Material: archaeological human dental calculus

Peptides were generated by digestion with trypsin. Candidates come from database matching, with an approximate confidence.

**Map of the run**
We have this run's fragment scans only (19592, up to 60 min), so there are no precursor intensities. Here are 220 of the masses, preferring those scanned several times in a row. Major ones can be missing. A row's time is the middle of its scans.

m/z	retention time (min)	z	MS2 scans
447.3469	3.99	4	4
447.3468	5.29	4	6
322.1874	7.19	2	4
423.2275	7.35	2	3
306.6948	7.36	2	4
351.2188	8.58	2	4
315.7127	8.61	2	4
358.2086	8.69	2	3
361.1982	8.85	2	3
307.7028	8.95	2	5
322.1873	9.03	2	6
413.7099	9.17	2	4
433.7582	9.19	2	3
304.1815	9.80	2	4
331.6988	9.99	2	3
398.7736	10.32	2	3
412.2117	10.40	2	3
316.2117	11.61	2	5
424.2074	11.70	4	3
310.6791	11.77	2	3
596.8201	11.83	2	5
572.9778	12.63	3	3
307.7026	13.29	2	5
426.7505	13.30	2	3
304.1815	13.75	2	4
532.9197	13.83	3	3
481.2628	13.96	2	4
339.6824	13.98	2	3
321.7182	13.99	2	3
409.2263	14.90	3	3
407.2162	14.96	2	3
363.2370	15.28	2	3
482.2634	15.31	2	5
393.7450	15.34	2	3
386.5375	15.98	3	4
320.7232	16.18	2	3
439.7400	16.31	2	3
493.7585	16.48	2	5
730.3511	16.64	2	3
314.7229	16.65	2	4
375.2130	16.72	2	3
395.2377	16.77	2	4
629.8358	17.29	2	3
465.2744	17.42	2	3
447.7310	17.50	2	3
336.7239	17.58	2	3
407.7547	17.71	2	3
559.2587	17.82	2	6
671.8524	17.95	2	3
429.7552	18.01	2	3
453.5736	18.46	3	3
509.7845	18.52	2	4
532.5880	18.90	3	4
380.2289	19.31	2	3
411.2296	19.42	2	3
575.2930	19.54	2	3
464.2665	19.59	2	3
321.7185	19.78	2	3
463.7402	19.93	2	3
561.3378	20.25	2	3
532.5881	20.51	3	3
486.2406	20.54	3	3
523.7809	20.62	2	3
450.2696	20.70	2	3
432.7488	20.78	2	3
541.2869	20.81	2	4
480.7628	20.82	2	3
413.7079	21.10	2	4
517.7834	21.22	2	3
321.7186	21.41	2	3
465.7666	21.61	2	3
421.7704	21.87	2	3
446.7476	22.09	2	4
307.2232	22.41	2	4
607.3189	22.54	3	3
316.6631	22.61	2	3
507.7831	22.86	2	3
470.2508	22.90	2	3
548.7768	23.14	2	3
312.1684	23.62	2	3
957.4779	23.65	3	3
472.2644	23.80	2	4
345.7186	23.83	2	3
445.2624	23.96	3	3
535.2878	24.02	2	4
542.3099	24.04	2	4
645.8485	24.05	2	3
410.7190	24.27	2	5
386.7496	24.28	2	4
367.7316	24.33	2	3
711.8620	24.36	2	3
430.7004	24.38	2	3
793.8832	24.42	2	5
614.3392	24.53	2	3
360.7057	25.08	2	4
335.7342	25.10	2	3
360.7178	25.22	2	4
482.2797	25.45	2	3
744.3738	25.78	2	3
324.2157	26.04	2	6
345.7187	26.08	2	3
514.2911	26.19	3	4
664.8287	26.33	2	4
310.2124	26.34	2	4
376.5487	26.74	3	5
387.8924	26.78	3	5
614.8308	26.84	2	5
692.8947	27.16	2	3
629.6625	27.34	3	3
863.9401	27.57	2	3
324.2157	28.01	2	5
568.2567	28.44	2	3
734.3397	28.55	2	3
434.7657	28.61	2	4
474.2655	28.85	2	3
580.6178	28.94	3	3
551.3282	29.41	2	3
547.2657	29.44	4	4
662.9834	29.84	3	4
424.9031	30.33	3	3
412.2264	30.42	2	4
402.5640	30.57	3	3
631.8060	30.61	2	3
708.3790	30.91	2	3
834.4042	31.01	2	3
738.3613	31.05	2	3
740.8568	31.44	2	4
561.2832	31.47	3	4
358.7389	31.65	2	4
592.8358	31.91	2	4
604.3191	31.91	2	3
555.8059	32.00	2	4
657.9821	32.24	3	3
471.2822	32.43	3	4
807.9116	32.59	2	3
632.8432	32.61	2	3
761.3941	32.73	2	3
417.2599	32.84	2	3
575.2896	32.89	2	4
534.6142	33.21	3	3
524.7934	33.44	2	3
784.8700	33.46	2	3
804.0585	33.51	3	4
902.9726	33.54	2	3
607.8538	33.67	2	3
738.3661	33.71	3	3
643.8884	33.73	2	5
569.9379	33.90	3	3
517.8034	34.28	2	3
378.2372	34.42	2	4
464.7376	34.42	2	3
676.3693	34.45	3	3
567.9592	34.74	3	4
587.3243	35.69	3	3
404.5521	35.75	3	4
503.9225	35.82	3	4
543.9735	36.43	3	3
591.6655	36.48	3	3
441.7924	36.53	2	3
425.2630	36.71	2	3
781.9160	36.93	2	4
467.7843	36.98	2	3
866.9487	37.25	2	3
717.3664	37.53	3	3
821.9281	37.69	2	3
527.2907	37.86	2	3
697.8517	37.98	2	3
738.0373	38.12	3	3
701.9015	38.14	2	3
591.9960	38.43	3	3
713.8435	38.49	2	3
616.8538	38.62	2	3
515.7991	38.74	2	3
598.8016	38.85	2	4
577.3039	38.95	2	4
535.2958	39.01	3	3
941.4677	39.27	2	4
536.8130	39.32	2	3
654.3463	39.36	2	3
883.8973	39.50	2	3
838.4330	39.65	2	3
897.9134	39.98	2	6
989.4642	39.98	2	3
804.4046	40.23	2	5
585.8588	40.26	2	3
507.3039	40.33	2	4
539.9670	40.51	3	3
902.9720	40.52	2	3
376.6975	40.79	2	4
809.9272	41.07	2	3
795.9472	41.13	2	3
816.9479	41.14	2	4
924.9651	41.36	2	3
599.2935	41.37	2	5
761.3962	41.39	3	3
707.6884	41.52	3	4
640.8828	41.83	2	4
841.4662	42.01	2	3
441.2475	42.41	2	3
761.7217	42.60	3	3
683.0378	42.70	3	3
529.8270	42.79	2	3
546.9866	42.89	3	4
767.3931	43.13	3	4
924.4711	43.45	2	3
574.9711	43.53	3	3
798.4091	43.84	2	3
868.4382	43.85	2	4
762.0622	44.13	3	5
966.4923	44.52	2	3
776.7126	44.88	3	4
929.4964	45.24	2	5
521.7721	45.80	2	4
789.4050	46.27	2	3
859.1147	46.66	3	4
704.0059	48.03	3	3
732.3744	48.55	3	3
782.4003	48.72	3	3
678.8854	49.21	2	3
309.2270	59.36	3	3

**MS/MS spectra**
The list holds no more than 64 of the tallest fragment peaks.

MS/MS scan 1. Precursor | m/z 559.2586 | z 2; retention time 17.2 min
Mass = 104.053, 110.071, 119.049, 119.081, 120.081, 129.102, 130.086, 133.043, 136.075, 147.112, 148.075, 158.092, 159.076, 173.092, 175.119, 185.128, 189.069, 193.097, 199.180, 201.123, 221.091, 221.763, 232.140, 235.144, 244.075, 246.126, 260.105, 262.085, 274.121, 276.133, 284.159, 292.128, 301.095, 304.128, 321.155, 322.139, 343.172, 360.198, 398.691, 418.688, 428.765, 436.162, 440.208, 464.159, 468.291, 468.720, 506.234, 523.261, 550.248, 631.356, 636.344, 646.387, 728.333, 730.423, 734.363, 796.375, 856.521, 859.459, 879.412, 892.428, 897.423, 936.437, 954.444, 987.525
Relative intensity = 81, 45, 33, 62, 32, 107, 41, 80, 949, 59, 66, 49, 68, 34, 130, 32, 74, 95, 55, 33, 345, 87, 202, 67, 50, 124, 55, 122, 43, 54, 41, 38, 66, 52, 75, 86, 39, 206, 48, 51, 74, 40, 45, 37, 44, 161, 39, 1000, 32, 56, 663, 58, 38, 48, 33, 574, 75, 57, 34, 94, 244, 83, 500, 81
Interpreted peaks: 523.261 is y4, 136.075 is Y immonium, 636.344 is y5, 796.375 is y6, 954.444 is y8, 221.091 is b2, 897.423 is y7, 360.198 is y3, 232.140 is y2, 468.720 is y8-H2O²⁺, 175.119 is y1, 246.126 is internal C[+57.0215]I-CO, 262.085 is internal TC[+57.0215], 193.097 is a2, 322.139 is b3, 936.437 is y8-H2O, 133.043 is C(cam) immonium, 159.076 is internal GT, 304.128 is b3-H2O, 244.075 is internal TC[+57.0215]-H2O, 158.092 is y1-NH3, 398.691 is y6²⁺, 440.208 is y7-H2O²⁺, 274.121 is internal C[+57.0215]I, 506.234 is y4-NH3, 343.172 is y3-NH3, 292.128 is internal YQ, 464.159 is b4-H2O, 879.412 is y7-H2O, 550.248 is precursor-H2O²⁺
First choice: YGTC[+57.0215]IYQGR
Chance of being right: 0.99
Protein: Neutrophil defensin 3 (DEFA3, P59666) (or a close relative)

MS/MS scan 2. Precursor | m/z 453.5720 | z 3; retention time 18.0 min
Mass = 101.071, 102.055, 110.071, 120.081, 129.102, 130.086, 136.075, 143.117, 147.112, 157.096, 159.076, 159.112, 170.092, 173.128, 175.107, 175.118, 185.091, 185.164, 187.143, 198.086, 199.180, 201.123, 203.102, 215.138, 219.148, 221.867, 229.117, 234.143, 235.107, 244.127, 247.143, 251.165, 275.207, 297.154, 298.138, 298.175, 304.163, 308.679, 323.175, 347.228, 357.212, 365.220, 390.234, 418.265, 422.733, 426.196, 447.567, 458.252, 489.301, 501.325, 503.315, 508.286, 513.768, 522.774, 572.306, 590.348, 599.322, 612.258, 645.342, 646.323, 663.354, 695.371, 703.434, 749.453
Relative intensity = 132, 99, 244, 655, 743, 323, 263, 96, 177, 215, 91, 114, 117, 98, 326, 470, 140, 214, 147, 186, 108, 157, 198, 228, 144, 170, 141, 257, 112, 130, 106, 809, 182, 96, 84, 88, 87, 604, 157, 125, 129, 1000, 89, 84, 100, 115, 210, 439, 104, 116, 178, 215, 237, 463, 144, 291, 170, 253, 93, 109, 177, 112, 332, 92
Interpreted peaks: 365.220 is y6²⁺, 251.165 is y4²⁺, 308.679 is y5²⁺, 175.118 is y1, 522.774 is y9²⁺, 458.252 is y8²⁺, 612.258 is b6-H2O, 513.768 is y9-H2O²⁺, 447.567 is precursor-H2O³⁺, 198.086 is b2-H2O, 599.322 is y5-NH3, 572.306 is y10²⁺, 101.071 is a1, 501.325 is y4, 426.196 is b4-H2O, 422.733 is y7²⁺, 102.055 is E immonium, 297.154 is b3-H2O, 298.138 is b3-NH3
First choice: QSVEADIN[+0.9840]GLRR
Chance of being right: 0.99
Protein: Keratin, type I cytoskeletal 10 (KRT10, P13645) (or a close relative), a common contaminant

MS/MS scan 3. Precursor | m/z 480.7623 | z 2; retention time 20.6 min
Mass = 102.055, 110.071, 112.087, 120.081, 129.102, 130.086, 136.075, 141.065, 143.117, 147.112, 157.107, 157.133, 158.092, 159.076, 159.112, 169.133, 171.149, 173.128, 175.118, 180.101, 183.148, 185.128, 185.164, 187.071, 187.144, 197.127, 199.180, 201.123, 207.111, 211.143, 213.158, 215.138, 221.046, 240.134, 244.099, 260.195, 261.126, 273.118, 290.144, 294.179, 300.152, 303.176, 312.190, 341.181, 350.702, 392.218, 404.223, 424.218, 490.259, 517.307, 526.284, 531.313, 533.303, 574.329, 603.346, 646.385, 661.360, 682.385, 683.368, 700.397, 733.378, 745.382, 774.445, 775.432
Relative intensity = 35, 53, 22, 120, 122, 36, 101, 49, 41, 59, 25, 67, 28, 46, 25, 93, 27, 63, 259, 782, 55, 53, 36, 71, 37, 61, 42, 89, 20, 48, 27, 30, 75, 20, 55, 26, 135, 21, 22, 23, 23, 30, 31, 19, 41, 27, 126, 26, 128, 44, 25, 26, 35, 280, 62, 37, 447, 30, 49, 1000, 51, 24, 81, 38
Interpreted peaks: 661.360 is y7, 574.329 is y6, 175.118 is y1, 404.223 is y4, 774.445 is y8, 187.071 is b2, 159.076 is a2, 517.307 is y5, 303.176 is y3, 158.092 is y1-NH3, 157.107 is y1-H2O, 300.152 is b3, 112.087 is R-NH3 immonium
First choice: ADLSGITGAR
Chance of being right: 0.90
Protein: Alpha-1-antichymotrypsin (SERPINA3, P01011)

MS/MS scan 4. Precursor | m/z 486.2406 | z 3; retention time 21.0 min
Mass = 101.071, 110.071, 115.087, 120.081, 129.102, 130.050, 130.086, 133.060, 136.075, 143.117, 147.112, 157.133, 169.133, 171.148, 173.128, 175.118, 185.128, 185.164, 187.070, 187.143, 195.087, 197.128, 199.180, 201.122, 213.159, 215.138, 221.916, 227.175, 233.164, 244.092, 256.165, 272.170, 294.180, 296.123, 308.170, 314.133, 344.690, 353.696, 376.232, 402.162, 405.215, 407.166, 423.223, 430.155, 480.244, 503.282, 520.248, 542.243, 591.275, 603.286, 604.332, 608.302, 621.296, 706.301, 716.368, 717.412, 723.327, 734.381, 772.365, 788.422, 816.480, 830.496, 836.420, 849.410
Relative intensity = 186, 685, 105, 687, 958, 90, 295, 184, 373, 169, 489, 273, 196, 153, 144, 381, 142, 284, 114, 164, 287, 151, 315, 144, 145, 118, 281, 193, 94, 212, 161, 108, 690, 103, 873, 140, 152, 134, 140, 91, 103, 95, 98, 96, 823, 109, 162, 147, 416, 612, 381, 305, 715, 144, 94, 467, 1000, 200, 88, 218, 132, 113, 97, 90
Interpreted peaks: 723.327 is y6, 129.102 is y1-H2O, 308.170 is b3, 480.244 is y4, 621.296 is b6, 294.180 is y2, 120.081 is F immonium, 110.071 is H immonium, 603.286 is b6-H2O, 147.112 is y1, 591.275 is y5-NH3, 608.302 is y5, 130.086 is y1-NH3, 195.087 is internal GH, 244.092 is internal N[+0.9840]Q, 734.381 is b7, 101.071 is Q immonium, 143.117 is a2, 187.143 is internal TL-CO, 520.248 is b5, 197.128 is internal TL-H2O, 542.243 is internal PDTLN[+0.9840], 706.301 is y6-NH3, 314.133 is internal PDT, 215.138 is internal TL, 187.070 is internal GE, 296.123 is internal PDT-H2O, 405.215 is y3-H2O, 423.223 is y3, 430.155 is internal N[+0.9840]QGE, 407.166 is internal GHPD, 716.368 is b7-H2O, 849.410 is b8
First choice: LGHPDTLN[+0.9840]QGEFK
Chance of being right: 0.95
Protein: Protein S100-A9 (S100A9, P06702)

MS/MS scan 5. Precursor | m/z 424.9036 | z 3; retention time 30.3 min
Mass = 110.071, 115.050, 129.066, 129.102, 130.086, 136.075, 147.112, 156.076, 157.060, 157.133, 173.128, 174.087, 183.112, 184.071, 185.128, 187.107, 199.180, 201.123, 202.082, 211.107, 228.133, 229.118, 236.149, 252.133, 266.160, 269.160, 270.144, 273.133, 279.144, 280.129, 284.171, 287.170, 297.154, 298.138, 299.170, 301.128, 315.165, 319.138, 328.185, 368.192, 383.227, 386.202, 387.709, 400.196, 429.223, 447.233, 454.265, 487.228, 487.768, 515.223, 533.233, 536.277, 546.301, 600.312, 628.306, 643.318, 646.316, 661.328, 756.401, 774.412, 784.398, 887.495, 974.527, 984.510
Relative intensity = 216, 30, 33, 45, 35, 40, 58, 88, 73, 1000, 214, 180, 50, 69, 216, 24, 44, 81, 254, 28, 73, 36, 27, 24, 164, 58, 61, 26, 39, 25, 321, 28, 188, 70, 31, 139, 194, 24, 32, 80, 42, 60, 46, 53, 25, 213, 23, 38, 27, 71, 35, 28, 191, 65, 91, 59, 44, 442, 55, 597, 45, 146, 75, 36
Interpreted peaks: 157.133 is a2, 774.412 is y6, 661.328 is y5, 284.171 is y2, 202.082 is internal NS, 110.071 is H immonium, 185.128 is b2, 173.128 is internal SI-CO, 447.233 is y3, 315.165 is internal LNS, 546.301 is y4, 297.154 is internal LNS-H2O, 174.087 is internal NS-CO, 266.160 is y2-H2O, 887.495 is y7, 301.128 is internal YH, 201.123 is internal SI, 368.192 is b4-H2O, 974.527 is y8, 228.133 is internal LN, 515.223 is internal DVYH, 184.071 is internal NS-H2O, 386.202 is b4, 643.318 is y5-H2O, 147.112 is y1, 756.401 is y6-H2O, 400.196 is internal VYH, 183.112 is internal SI-H2O, 387.709 is y6²⁺, 129.102 is y1-H2O, 136.075 is Y immonium, 229.118 is internal ID, 130.086 is y1-NH3, 328.185 is internal IDV, 299.170 is b3, 536.277 is y9-NH3²⁺, 487.768 is y8²⁺, 273.133 is internal YH-CO, 429.223 is y3-H2O
First choice: ALNSIIDVYHK
Chance of being right: 0.99
Protein: Protein S100-A8 (S100A8, P05109)

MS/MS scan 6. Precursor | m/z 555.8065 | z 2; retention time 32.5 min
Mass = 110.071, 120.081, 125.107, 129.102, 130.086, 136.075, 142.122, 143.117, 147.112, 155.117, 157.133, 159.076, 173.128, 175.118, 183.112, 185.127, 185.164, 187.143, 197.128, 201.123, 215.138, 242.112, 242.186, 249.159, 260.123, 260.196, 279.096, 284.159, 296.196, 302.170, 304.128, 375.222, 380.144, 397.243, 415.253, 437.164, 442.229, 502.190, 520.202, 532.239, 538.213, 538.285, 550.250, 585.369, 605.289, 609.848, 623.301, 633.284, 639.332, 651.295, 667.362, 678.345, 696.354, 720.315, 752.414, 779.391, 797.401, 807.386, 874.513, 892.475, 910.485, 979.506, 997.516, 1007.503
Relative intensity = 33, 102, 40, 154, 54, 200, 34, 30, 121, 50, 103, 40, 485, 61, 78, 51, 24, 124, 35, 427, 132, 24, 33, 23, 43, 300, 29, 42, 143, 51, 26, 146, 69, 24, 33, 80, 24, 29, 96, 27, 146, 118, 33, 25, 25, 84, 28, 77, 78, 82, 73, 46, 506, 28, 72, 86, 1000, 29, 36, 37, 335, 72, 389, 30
Interpreted peaks: 797.401 is y7, 696.354 is y6, 173.128 is a2, 201.123 is b2, 997.516 is y9, 910.485 is y8, 260.196 is y2, 136.075 is Y immonium, 129.102 is y1-H2O, 375.222 is y3, 296.196 is b3-H2O, 215.138 is internal IT, 187.143 is internal IT-CO, 147.112 is y1, 538.285 is y4, 779.391 is y7-H2O, 437.164 is internal GTYD, 183.112 is b2-H2O, 639.332 is y5, 979.506 is y9-H2O, 380.144 is internal TYD, 130.086 is y1-NH3, 302.170 is internal SIT, 678.345 is y6-H2O, 260.123 is internal TGT, 284.159 is internal SIT-H2O, 159.076 is internal TG, 892.475 is y8-H2O, 197.128 is internal IT-H2O, 415.253 is b4, 242.186 is y2-H2O, 279.096 is internal YD, 242.112 is internal TGT-H2O, 397.243 is b4-H2O
First choice: LSITGTYDLK
Chance of being right: 0.99
Protein: Alpha-1-antitrypsin (SERPINA1, P01009)

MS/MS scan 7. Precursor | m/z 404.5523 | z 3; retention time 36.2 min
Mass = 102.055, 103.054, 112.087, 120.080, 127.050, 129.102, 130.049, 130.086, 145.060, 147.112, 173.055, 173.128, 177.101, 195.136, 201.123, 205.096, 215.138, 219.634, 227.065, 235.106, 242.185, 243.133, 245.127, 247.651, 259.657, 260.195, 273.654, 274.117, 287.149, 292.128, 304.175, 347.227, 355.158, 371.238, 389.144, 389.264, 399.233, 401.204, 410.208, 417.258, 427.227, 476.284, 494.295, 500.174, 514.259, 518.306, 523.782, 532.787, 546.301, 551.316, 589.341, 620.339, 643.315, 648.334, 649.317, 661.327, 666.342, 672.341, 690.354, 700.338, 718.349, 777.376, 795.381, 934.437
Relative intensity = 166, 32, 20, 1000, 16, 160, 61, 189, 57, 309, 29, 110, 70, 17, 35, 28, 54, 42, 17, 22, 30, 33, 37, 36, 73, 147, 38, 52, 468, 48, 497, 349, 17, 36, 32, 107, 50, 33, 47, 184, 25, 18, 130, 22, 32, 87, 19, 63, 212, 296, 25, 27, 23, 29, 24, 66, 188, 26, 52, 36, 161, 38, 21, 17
Interpreted peaks: 120.080 is F immonium, 304.175 is b2, 287.149 is b2-NH3, 347.227 is y3, 147.112 is y1, 551.316 is y5, 546.301 is b4, 130.086 is y1-NH3, 666.342 is y6, 417.258 is b3, 102.055 is E immonium, 718.349 is b6, 129.102 is y1-H2O, 260.195 is y2, 494.295 is y4, 173.128 is internal SL-CO, 389.264 is a3, 518.306 is a4, 177.101 is internal GF-CO, 661.327 is b5, 532.787 is y9²⁺, 145.060 is internal DG-CO, 215.138 is internal IE-CO, 690.354 is a6, 274.117 is internal GFS-H2O, 399.233 is internal RIE, 292.128 is internal GFS, 273.654 is b4²⁺, 777.376 is y7-H2O, 700.338 is b6-H2O, 247.651 is y4²⁺, 201.123 is internal SL, 243.133 is internal IE, 514.259 is internal RIED, 242.185 is y2-H2O, 173.055 is internal DG, 648.334 is y6-H2O, 205.096 is internal GF, 649.317 is y6-NH3, 643.315 is b5-H2O, 235.106 is internal FS, 795.381 is y7, 112.087 is R-NH3 immonium, 523.782 is y9-H2O²⁺, 476.284 is y4-H2O, 934.437 is b8-H2O
First choice: FRIEDGFSLK
Chance of being right: 0.99
Protein: Antithrombin-III (SERPINC1, P01008)

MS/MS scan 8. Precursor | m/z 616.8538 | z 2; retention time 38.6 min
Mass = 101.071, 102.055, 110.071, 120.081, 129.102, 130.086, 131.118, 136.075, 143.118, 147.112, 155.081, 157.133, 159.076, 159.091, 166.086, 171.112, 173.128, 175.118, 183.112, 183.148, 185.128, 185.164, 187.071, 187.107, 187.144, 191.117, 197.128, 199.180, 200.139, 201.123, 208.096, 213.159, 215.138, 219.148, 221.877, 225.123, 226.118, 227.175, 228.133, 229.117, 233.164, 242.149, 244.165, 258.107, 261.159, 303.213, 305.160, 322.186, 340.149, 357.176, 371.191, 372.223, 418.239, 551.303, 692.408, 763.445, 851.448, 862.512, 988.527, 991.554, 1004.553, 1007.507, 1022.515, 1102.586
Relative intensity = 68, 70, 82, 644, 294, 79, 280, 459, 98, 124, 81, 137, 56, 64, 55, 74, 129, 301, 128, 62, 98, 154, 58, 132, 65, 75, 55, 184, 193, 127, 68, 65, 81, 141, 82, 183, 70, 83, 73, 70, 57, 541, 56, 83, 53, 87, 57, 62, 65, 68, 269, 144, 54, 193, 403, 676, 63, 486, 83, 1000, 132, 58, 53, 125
Interpreted peaks: 991.554 is y9, 763.445 is y7, 120.081 is F immonium, 242.149 is b2, 862.512 is y8, 692.408 is y6, 175.118 is y1, 371.191 is b3, 551.303 is y10-H2O²⁺, 199.180 is internal LI-CO, 225.123 is b2-NH3, 173.128 is internal SL-CO, 183.112 is internal SL-H2O, 201.123 is internal SL, 1102.586 is y10-NH3, 143.118 is internal VA-CO, 258.107 is internal QE, 227.175 is internal LI, 171.112 is internal VA, 228.133 is internal VAG, 102.055 is E immonium, 229.117 is internal EV, 101.071 is Q immonium, 357.176 is internal QEV, 322.186 is y2, 233.164 is internal IF-CO, 305.160 is y2-NH3, 418.239 is y3-NH3, 261.159 is internal IF
First choice: IQEVAGSLIFR
Chance of being right: 0.99
Protein: Resistin (RETN, Q9HD89)

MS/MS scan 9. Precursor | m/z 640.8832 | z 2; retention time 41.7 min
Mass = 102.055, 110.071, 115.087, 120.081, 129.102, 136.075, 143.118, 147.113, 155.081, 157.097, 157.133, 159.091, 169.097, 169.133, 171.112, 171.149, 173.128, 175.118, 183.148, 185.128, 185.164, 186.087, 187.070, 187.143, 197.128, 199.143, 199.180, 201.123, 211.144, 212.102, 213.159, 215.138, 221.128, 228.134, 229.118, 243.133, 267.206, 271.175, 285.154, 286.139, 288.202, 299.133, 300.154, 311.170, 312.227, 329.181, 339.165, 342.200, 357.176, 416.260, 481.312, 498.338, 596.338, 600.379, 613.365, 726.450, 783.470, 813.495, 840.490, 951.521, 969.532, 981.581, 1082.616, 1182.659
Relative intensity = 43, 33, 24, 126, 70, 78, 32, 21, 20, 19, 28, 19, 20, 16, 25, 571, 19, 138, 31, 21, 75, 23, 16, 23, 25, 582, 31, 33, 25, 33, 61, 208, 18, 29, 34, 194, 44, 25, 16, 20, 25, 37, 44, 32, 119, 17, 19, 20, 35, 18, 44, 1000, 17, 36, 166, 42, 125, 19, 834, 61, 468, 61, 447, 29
Interpreted peaks: 498.338 is y4, 840.490 is y8, 199.143 is b2, 171.149 is a2, 969.532 is y9, 1082.616 is y10, 215.138 is internal LE-CO, 243.133 is internal LE, 613.365 is y5, 175.118 is y1, 783.470 is y7, 312.227 is b3, 185.164 is internal VL-CO, 213.159 is internal VL, 951.521 is y9-H2O, 300.154 is internal LEG, 481.312 is y4-NH3, 102.055 is E immonium, 726.450 is y6, 357.176 is internal LEGG, 229.118 is internal ID, 201.123 is internal ID-CO, 143.118 is internal GI-CO, 183.148 is internal PI-CO, 228.134 is internal GGI, 171.112 is internal GI, 211.144 is internal PI, 288.202 is y2, 271.175 is y2-NH3, 342.200 is internal VLE, 286.139 is internal GID, 596.338 is y5-NH3, 187.070 is internal EG
First choice: VVLEGGIDPILR
Chance of being right: 0.99
Protein: Myeloperoxidase (MPO, P05164)

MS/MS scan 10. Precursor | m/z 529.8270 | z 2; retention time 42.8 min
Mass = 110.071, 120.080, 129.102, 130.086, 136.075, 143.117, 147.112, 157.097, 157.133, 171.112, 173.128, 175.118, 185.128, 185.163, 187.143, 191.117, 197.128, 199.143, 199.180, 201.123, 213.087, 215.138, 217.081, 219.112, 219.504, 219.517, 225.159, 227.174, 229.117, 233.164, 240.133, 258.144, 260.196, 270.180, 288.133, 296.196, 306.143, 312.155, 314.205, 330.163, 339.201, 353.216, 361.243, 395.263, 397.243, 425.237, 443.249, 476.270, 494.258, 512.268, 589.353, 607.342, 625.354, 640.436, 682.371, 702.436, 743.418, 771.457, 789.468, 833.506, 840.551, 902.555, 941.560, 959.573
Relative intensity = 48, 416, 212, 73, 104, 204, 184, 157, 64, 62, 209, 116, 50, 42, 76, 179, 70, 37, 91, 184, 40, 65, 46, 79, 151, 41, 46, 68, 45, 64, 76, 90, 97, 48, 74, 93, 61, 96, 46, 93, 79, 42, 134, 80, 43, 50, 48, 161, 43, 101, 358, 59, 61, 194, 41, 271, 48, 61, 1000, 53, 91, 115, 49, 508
Interpreted peaks: 789.468 is y7, 589.353 is y5, 702.436 is y6, 129.102 is a2, 147.112 is y1, 476.270 is y4, 157.097 is b2, 361.243 is y3, 902.555 is y8, 260.196 is y2, 312.155 is internal IDT-H2O, 296.196 is internal LSL-H2O, 330.163 is internal IDT, 339.201 is b4-H2O, 130.086 is y1-NH3, 771.457 is y7-H2O, 270.180 is b3, 443.249 is internal LIDT, 314.205 is internal LSL
First choice: GVLSLIDTLK
Chance of being right: 0.98
Protein: Amyloid beta precursor protein binding family B member 2 (APBB2, Q92870)

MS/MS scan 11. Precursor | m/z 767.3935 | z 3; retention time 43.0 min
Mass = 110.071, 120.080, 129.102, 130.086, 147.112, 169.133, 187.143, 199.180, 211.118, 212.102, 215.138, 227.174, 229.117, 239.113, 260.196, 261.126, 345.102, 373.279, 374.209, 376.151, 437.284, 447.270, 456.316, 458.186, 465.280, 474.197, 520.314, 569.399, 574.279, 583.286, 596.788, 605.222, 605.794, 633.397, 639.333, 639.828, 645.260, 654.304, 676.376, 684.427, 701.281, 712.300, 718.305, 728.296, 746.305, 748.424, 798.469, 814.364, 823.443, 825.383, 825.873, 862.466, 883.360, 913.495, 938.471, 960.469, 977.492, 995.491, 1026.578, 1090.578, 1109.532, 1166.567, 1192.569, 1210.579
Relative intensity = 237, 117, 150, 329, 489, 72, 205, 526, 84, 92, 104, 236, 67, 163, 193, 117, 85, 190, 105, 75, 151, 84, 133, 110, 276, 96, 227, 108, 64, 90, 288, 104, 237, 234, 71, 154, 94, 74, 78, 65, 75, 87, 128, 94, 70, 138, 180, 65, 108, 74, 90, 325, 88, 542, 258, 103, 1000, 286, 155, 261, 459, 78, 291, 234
Interpreted peaks: 977.492 is y8, 913.495 is y8-CH4SO, 199.180 is a2, 147.112 is y1, 1109.532 is b10, 130.086 is y1-NH3, 862.466 is y7, 1192.569 is b11-H2O, 596.788 is b11-H2O²⁺, 995.491 is b9, 465.280 is b4, 1090.578 is y9, 938.471 is b8, 605.794 is b11²⁺, 110.071 is H immonium, 227.174 is b2, 1210.579 is b11, 633.397 is y5, 520.314 is y4, 187.143 is y3²⁺, 260.196 is y2, 373.279 is y3, 798.469 is y7-CH4SO, 239.113 is internal TH, 1026.578 is y9-CH4SO, 437.284 is a4, 129.102 is y1-H2O, 748.424 is y6, 456.316 is y4-CH4SO, 261.126 is internal IM[+15.9949], 120.080 is F immonium, 458.186 is internal LDND, 569.399 is y5-CH4SO, 823.443 is b7, 374.209 is internal IM[+15.9949]L, 215.138 is internal IT, 960.469 is y8-NH3, 474.197 is internal PNFN[+0.9840], 645.260 is internal PNFN[+0.9840]GN, 212.102 is internal PN, 825.873 is b15-NH3²⁺, 345.102 is internal DND, 211.118 is internal TH-CO, 447.270 is b4-H2O, 676.376 is b6, 376.151 is internal DIM[+15.9949], 825.383 is b15-H2O²⁺, 229.117 is internal LD, 684.427 is y6-CH4SO
First choice: IITHPNFN[+0.9840]GNTLDNDIM[+15.9949]LIK
Chance of being right: 0.99
Protein: Trypsin (P00761, Sus scrofa), a common contaminant

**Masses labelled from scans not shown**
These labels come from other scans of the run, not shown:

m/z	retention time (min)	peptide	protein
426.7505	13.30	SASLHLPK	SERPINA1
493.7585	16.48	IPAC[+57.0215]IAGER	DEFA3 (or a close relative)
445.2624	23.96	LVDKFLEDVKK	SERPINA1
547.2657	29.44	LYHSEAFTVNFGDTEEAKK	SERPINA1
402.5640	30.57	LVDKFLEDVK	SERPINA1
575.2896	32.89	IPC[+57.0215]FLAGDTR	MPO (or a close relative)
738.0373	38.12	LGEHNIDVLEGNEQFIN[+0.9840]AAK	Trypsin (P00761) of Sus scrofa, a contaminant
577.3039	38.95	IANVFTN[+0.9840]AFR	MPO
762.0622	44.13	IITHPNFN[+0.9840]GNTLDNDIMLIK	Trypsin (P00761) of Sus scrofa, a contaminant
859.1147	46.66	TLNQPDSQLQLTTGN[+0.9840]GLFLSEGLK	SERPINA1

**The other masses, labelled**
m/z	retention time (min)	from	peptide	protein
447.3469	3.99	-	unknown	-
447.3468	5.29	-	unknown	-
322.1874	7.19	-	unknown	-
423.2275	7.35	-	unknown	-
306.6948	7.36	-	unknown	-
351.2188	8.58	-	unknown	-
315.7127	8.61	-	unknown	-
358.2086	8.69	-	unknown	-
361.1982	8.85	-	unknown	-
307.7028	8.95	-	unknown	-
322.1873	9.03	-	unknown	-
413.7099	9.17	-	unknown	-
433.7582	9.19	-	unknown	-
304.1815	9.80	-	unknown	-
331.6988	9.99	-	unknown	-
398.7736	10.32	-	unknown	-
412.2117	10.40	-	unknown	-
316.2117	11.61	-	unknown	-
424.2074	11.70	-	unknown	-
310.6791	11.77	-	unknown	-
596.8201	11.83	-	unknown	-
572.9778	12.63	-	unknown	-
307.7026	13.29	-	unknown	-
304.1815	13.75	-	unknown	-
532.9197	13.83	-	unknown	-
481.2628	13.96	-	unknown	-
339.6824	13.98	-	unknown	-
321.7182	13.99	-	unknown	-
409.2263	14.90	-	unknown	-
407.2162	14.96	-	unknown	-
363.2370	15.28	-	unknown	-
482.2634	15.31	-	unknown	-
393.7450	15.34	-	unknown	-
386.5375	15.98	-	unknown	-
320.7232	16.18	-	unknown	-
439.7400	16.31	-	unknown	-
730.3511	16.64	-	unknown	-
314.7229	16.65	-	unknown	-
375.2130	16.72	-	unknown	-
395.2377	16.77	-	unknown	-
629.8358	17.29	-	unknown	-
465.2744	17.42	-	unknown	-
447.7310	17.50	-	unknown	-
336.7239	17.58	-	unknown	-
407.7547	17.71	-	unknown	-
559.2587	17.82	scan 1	YGTC[+57.0215]IYQGR	DEFA3 (or a close relative)
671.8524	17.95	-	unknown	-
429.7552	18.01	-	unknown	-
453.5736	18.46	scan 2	QSVEADIN[+0.9840]GLRR	KRT10 (or a close relative), a contaminant
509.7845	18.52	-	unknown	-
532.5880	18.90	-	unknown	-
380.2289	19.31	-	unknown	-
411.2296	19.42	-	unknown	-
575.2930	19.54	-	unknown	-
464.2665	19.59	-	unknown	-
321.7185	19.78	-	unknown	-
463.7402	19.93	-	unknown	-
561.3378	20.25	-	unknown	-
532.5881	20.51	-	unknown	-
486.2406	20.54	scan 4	LGHPDTLN[+0.9840]QGEFK	S100A9
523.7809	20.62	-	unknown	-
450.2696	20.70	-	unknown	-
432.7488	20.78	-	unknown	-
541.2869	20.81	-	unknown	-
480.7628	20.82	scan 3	ADLSGITGAR	SERPINA3
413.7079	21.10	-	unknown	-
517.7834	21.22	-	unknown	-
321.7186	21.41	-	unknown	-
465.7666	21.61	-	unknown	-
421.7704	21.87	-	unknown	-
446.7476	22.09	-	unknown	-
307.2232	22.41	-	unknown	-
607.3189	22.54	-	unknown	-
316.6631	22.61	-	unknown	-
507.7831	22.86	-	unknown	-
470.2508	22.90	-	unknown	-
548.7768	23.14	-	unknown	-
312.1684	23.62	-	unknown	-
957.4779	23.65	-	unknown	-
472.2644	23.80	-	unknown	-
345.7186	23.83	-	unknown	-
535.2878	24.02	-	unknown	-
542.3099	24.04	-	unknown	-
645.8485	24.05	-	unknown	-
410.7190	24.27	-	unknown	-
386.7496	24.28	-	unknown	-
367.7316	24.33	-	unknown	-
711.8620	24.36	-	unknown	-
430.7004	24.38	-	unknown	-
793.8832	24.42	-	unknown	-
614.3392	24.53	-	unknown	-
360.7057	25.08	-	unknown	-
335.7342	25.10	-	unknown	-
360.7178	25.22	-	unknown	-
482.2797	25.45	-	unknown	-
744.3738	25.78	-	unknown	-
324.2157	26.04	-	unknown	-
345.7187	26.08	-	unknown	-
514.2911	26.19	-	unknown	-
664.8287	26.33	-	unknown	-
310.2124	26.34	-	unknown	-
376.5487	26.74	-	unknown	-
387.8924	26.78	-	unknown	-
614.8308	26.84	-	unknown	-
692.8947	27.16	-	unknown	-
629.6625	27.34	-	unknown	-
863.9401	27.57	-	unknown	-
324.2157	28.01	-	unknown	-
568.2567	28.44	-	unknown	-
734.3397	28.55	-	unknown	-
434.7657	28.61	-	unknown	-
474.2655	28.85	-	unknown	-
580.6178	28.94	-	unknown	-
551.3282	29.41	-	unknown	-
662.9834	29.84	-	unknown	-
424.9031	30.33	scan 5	ALNSIIDVYHK	S100A8
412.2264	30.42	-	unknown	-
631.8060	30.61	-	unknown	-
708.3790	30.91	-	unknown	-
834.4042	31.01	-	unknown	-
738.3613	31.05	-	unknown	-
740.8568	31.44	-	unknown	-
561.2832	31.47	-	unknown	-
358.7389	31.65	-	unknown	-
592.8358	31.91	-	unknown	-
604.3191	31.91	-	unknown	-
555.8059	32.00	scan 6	LSITGTYDLK	SERPINA1
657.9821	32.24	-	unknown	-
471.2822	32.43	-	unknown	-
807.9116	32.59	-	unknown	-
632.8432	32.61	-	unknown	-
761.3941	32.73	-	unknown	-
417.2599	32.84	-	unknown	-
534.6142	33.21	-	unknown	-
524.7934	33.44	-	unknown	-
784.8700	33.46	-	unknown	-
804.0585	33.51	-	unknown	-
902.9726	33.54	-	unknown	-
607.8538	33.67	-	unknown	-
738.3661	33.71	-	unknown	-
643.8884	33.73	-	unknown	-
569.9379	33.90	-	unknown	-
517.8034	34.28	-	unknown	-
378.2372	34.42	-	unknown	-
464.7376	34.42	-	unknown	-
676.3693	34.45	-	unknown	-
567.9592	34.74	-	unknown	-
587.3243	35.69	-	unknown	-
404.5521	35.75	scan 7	FRIEDGFSLK	SERPINC1
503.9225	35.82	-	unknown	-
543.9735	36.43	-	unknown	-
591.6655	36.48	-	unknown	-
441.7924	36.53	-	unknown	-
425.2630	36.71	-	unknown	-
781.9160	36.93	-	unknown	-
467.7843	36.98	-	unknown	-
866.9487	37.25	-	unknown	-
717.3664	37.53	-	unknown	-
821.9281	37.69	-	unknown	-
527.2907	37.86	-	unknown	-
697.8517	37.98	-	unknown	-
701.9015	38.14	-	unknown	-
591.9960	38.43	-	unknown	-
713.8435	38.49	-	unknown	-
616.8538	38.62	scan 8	IQEVAGSLIFR	RETN
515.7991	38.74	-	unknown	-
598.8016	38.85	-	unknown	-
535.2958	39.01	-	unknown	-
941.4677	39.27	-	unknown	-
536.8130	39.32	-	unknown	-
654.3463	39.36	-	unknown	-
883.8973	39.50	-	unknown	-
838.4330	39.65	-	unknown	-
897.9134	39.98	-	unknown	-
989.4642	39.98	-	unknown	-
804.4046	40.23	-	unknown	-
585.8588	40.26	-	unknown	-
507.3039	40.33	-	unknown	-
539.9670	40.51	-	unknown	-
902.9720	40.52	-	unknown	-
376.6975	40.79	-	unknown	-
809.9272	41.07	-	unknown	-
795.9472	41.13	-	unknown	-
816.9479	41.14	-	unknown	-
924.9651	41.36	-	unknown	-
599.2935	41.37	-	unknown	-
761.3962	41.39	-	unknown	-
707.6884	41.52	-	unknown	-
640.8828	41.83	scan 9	VVLEGGIDPILR	MPO
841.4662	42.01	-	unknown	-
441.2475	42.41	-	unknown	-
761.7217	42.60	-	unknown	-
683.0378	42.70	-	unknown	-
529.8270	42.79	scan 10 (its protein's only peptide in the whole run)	GVLSLIDTLK	APBB2 (rests on one peptide)
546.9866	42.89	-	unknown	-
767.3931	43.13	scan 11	IITHPNFN[+0.9840]GNTLDNDIM[+15.9949]LIK	Trypsin (P00761) of Sus scrofa, a contaminant
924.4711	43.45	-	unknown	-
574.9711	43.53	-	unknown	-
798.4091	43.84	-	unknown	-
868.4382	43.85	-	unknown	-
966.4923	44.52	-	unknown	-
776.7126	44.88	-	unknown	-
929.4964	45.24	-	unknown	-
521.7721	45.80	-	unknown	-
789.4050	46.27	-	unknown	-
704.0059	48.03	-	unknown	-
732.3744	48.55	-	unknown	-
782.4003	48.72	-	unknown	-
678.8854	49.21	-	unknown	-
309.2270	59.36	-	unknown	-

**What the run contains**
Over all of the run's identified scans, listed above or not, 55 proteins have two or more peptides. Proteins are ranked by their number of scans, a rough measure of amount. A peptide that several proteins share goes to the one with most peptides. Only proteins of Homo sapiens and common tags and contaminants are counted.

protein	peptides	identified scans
Alpha-1-antitrypsin (SERPINA1, P01009)	33	78
Myeloperoxidase (MPO, P05164)	25	69
Keratin, type II cytoskeletal 1 (KRT1, P04264), a common contaminant	34	57
Protein S100-A9 (S100A9, P06702)	13	41
Keratin, type I cytoskeletal 10 (KRT10, P13645), a common contaminant	27	39
Trypsin (P00761, Sus scrofa), a common contaminant	15	39
Antithrombin-III (SERPINC1, P01008)	16	38
Albumin (ALB, P02768)	22	35
Keratin, type I cytoskeletal 9 (KRT9, P35527), a common contaminant	18	35
Protein S100-A8 (S100A8, P05109)	10	30
Keratin, type II cytoskeletal 2 epidermal (KRT2, P35908), a common contaminant	21	29
Alpha-amylase 1A (AMY1A, P0DUB6)	13	23
Neutrophil defensin 3 (DEFA3, P59666) (or a close relative)	6	20
Alpha-1-antichymotrypsin (SERPINA3, P01011)	7	12
Complement C3 (C3, P01024)	10	10
Resistin (RETN, Q9HD89)	3	10
Leukocyte elastase inhibitor (SERPINB1, P30740)	9	9
Serpin B3 (SERPINB3, P29508)	7	9
Bactericidal permeability-increasing protein (BPI, P17213)	7	9
Cathepsin G (CTSG, P08311)	6	9
Peptidoglycan recognition protein 1 (PGLYRP1, O75594)	3	8
Keratin, type II cytoskeletal 5 (KRT5, P13647), a common contaminant	7	7
Eosinophil cationic protein (RNASE3, P12724)	6	7
Collagen alpha-1(I) chain (COL1A1, P02452)	5	6
Serpin B10 (SERPINB10, P48595)	4	6
Lysozyme C (LYZ, P61626)	3	6
Neutrophil elastase (ELANE, P08246)	2	6
Lactotransferrin (LTF, P02788)	5	5
Collagen alpha-2(I) chain (COL1A2, P08123)	5	5
Keratin, type I cuticular Ha3-II (KRT33B, Q14525) (or a close relative), a common contaminant	5	5
Prolactin-inducible protein (PIP, P12273)	4	5
Keratin, type II cuticular Hb5 (KRT85, P78386), a common contaminant	4	4
Keratin, type I cytoskeletal 14 (KRT14, P02533), a common contaminant	4	4
Ceruloplasmin (CP, P00450)	4	4
Myeloblastin (PRTN3, P24158)	3	4
Glyceraldehyde-3-phosphate dehydrogenase (GAPDH, P04406)	3	3
ATP-dependent 6-phosphofructokinase, platelet type (PFKP, Q01813)	2	3
ATP synthase F(1) complex subunit beta, mitochondrial (ATP5F1B, P06576)	2	2
Immunoglobulin heavy constant mu (IGHM, P01871) (or a close relative)	2	2
Protein-glutamine gamma-glutamyltransferase E (TGM3, Q08188)	2	2
Keratin, type II cytoskeletal 6A (KRT6A, P02538) (or a close relative), a common contaminant	2	2
Protein S100-A12 (S100A12, P80511)	2	2
Azurocidin (AZU1, P20160)	2	2
Complement C4-A (C4A, P0C0L4) (or a close relative)	2	2
Defensin alpha 4 (DEFA4, P12838)	2	2
Plasma protease C1 inhibitor (SERPING1, P05155)	2	2
Immunoglobulin gamma-1 heavy chain (P0DOX5) (or a close relative)	2	2
Immunoglobulin heavy constant alpha 1 (IGHA1, P01876)	2	2
Scavenger receptor cysteine-rich domain-containing protein DMBT1 (DMBT1, Q9UGM3)	2	2
Immunoglobulin heavy constant gamma 2 (IGHG2, P01859) (or a close relative)	2	2
Desmoglein-1 (DSG1, Q02413), a common contaminant	2	2
Progranulin (GRN, P28799)	2	2
Antileukoproteinase (SLPI, P03973)	2	2
Serine protease 1 (PRSS1, P00760, Bos taurus), a common contaminant	2	2
Alpha-S1-casein (CSN1S1, P02662, Bos taurus), a common contaminant	2	2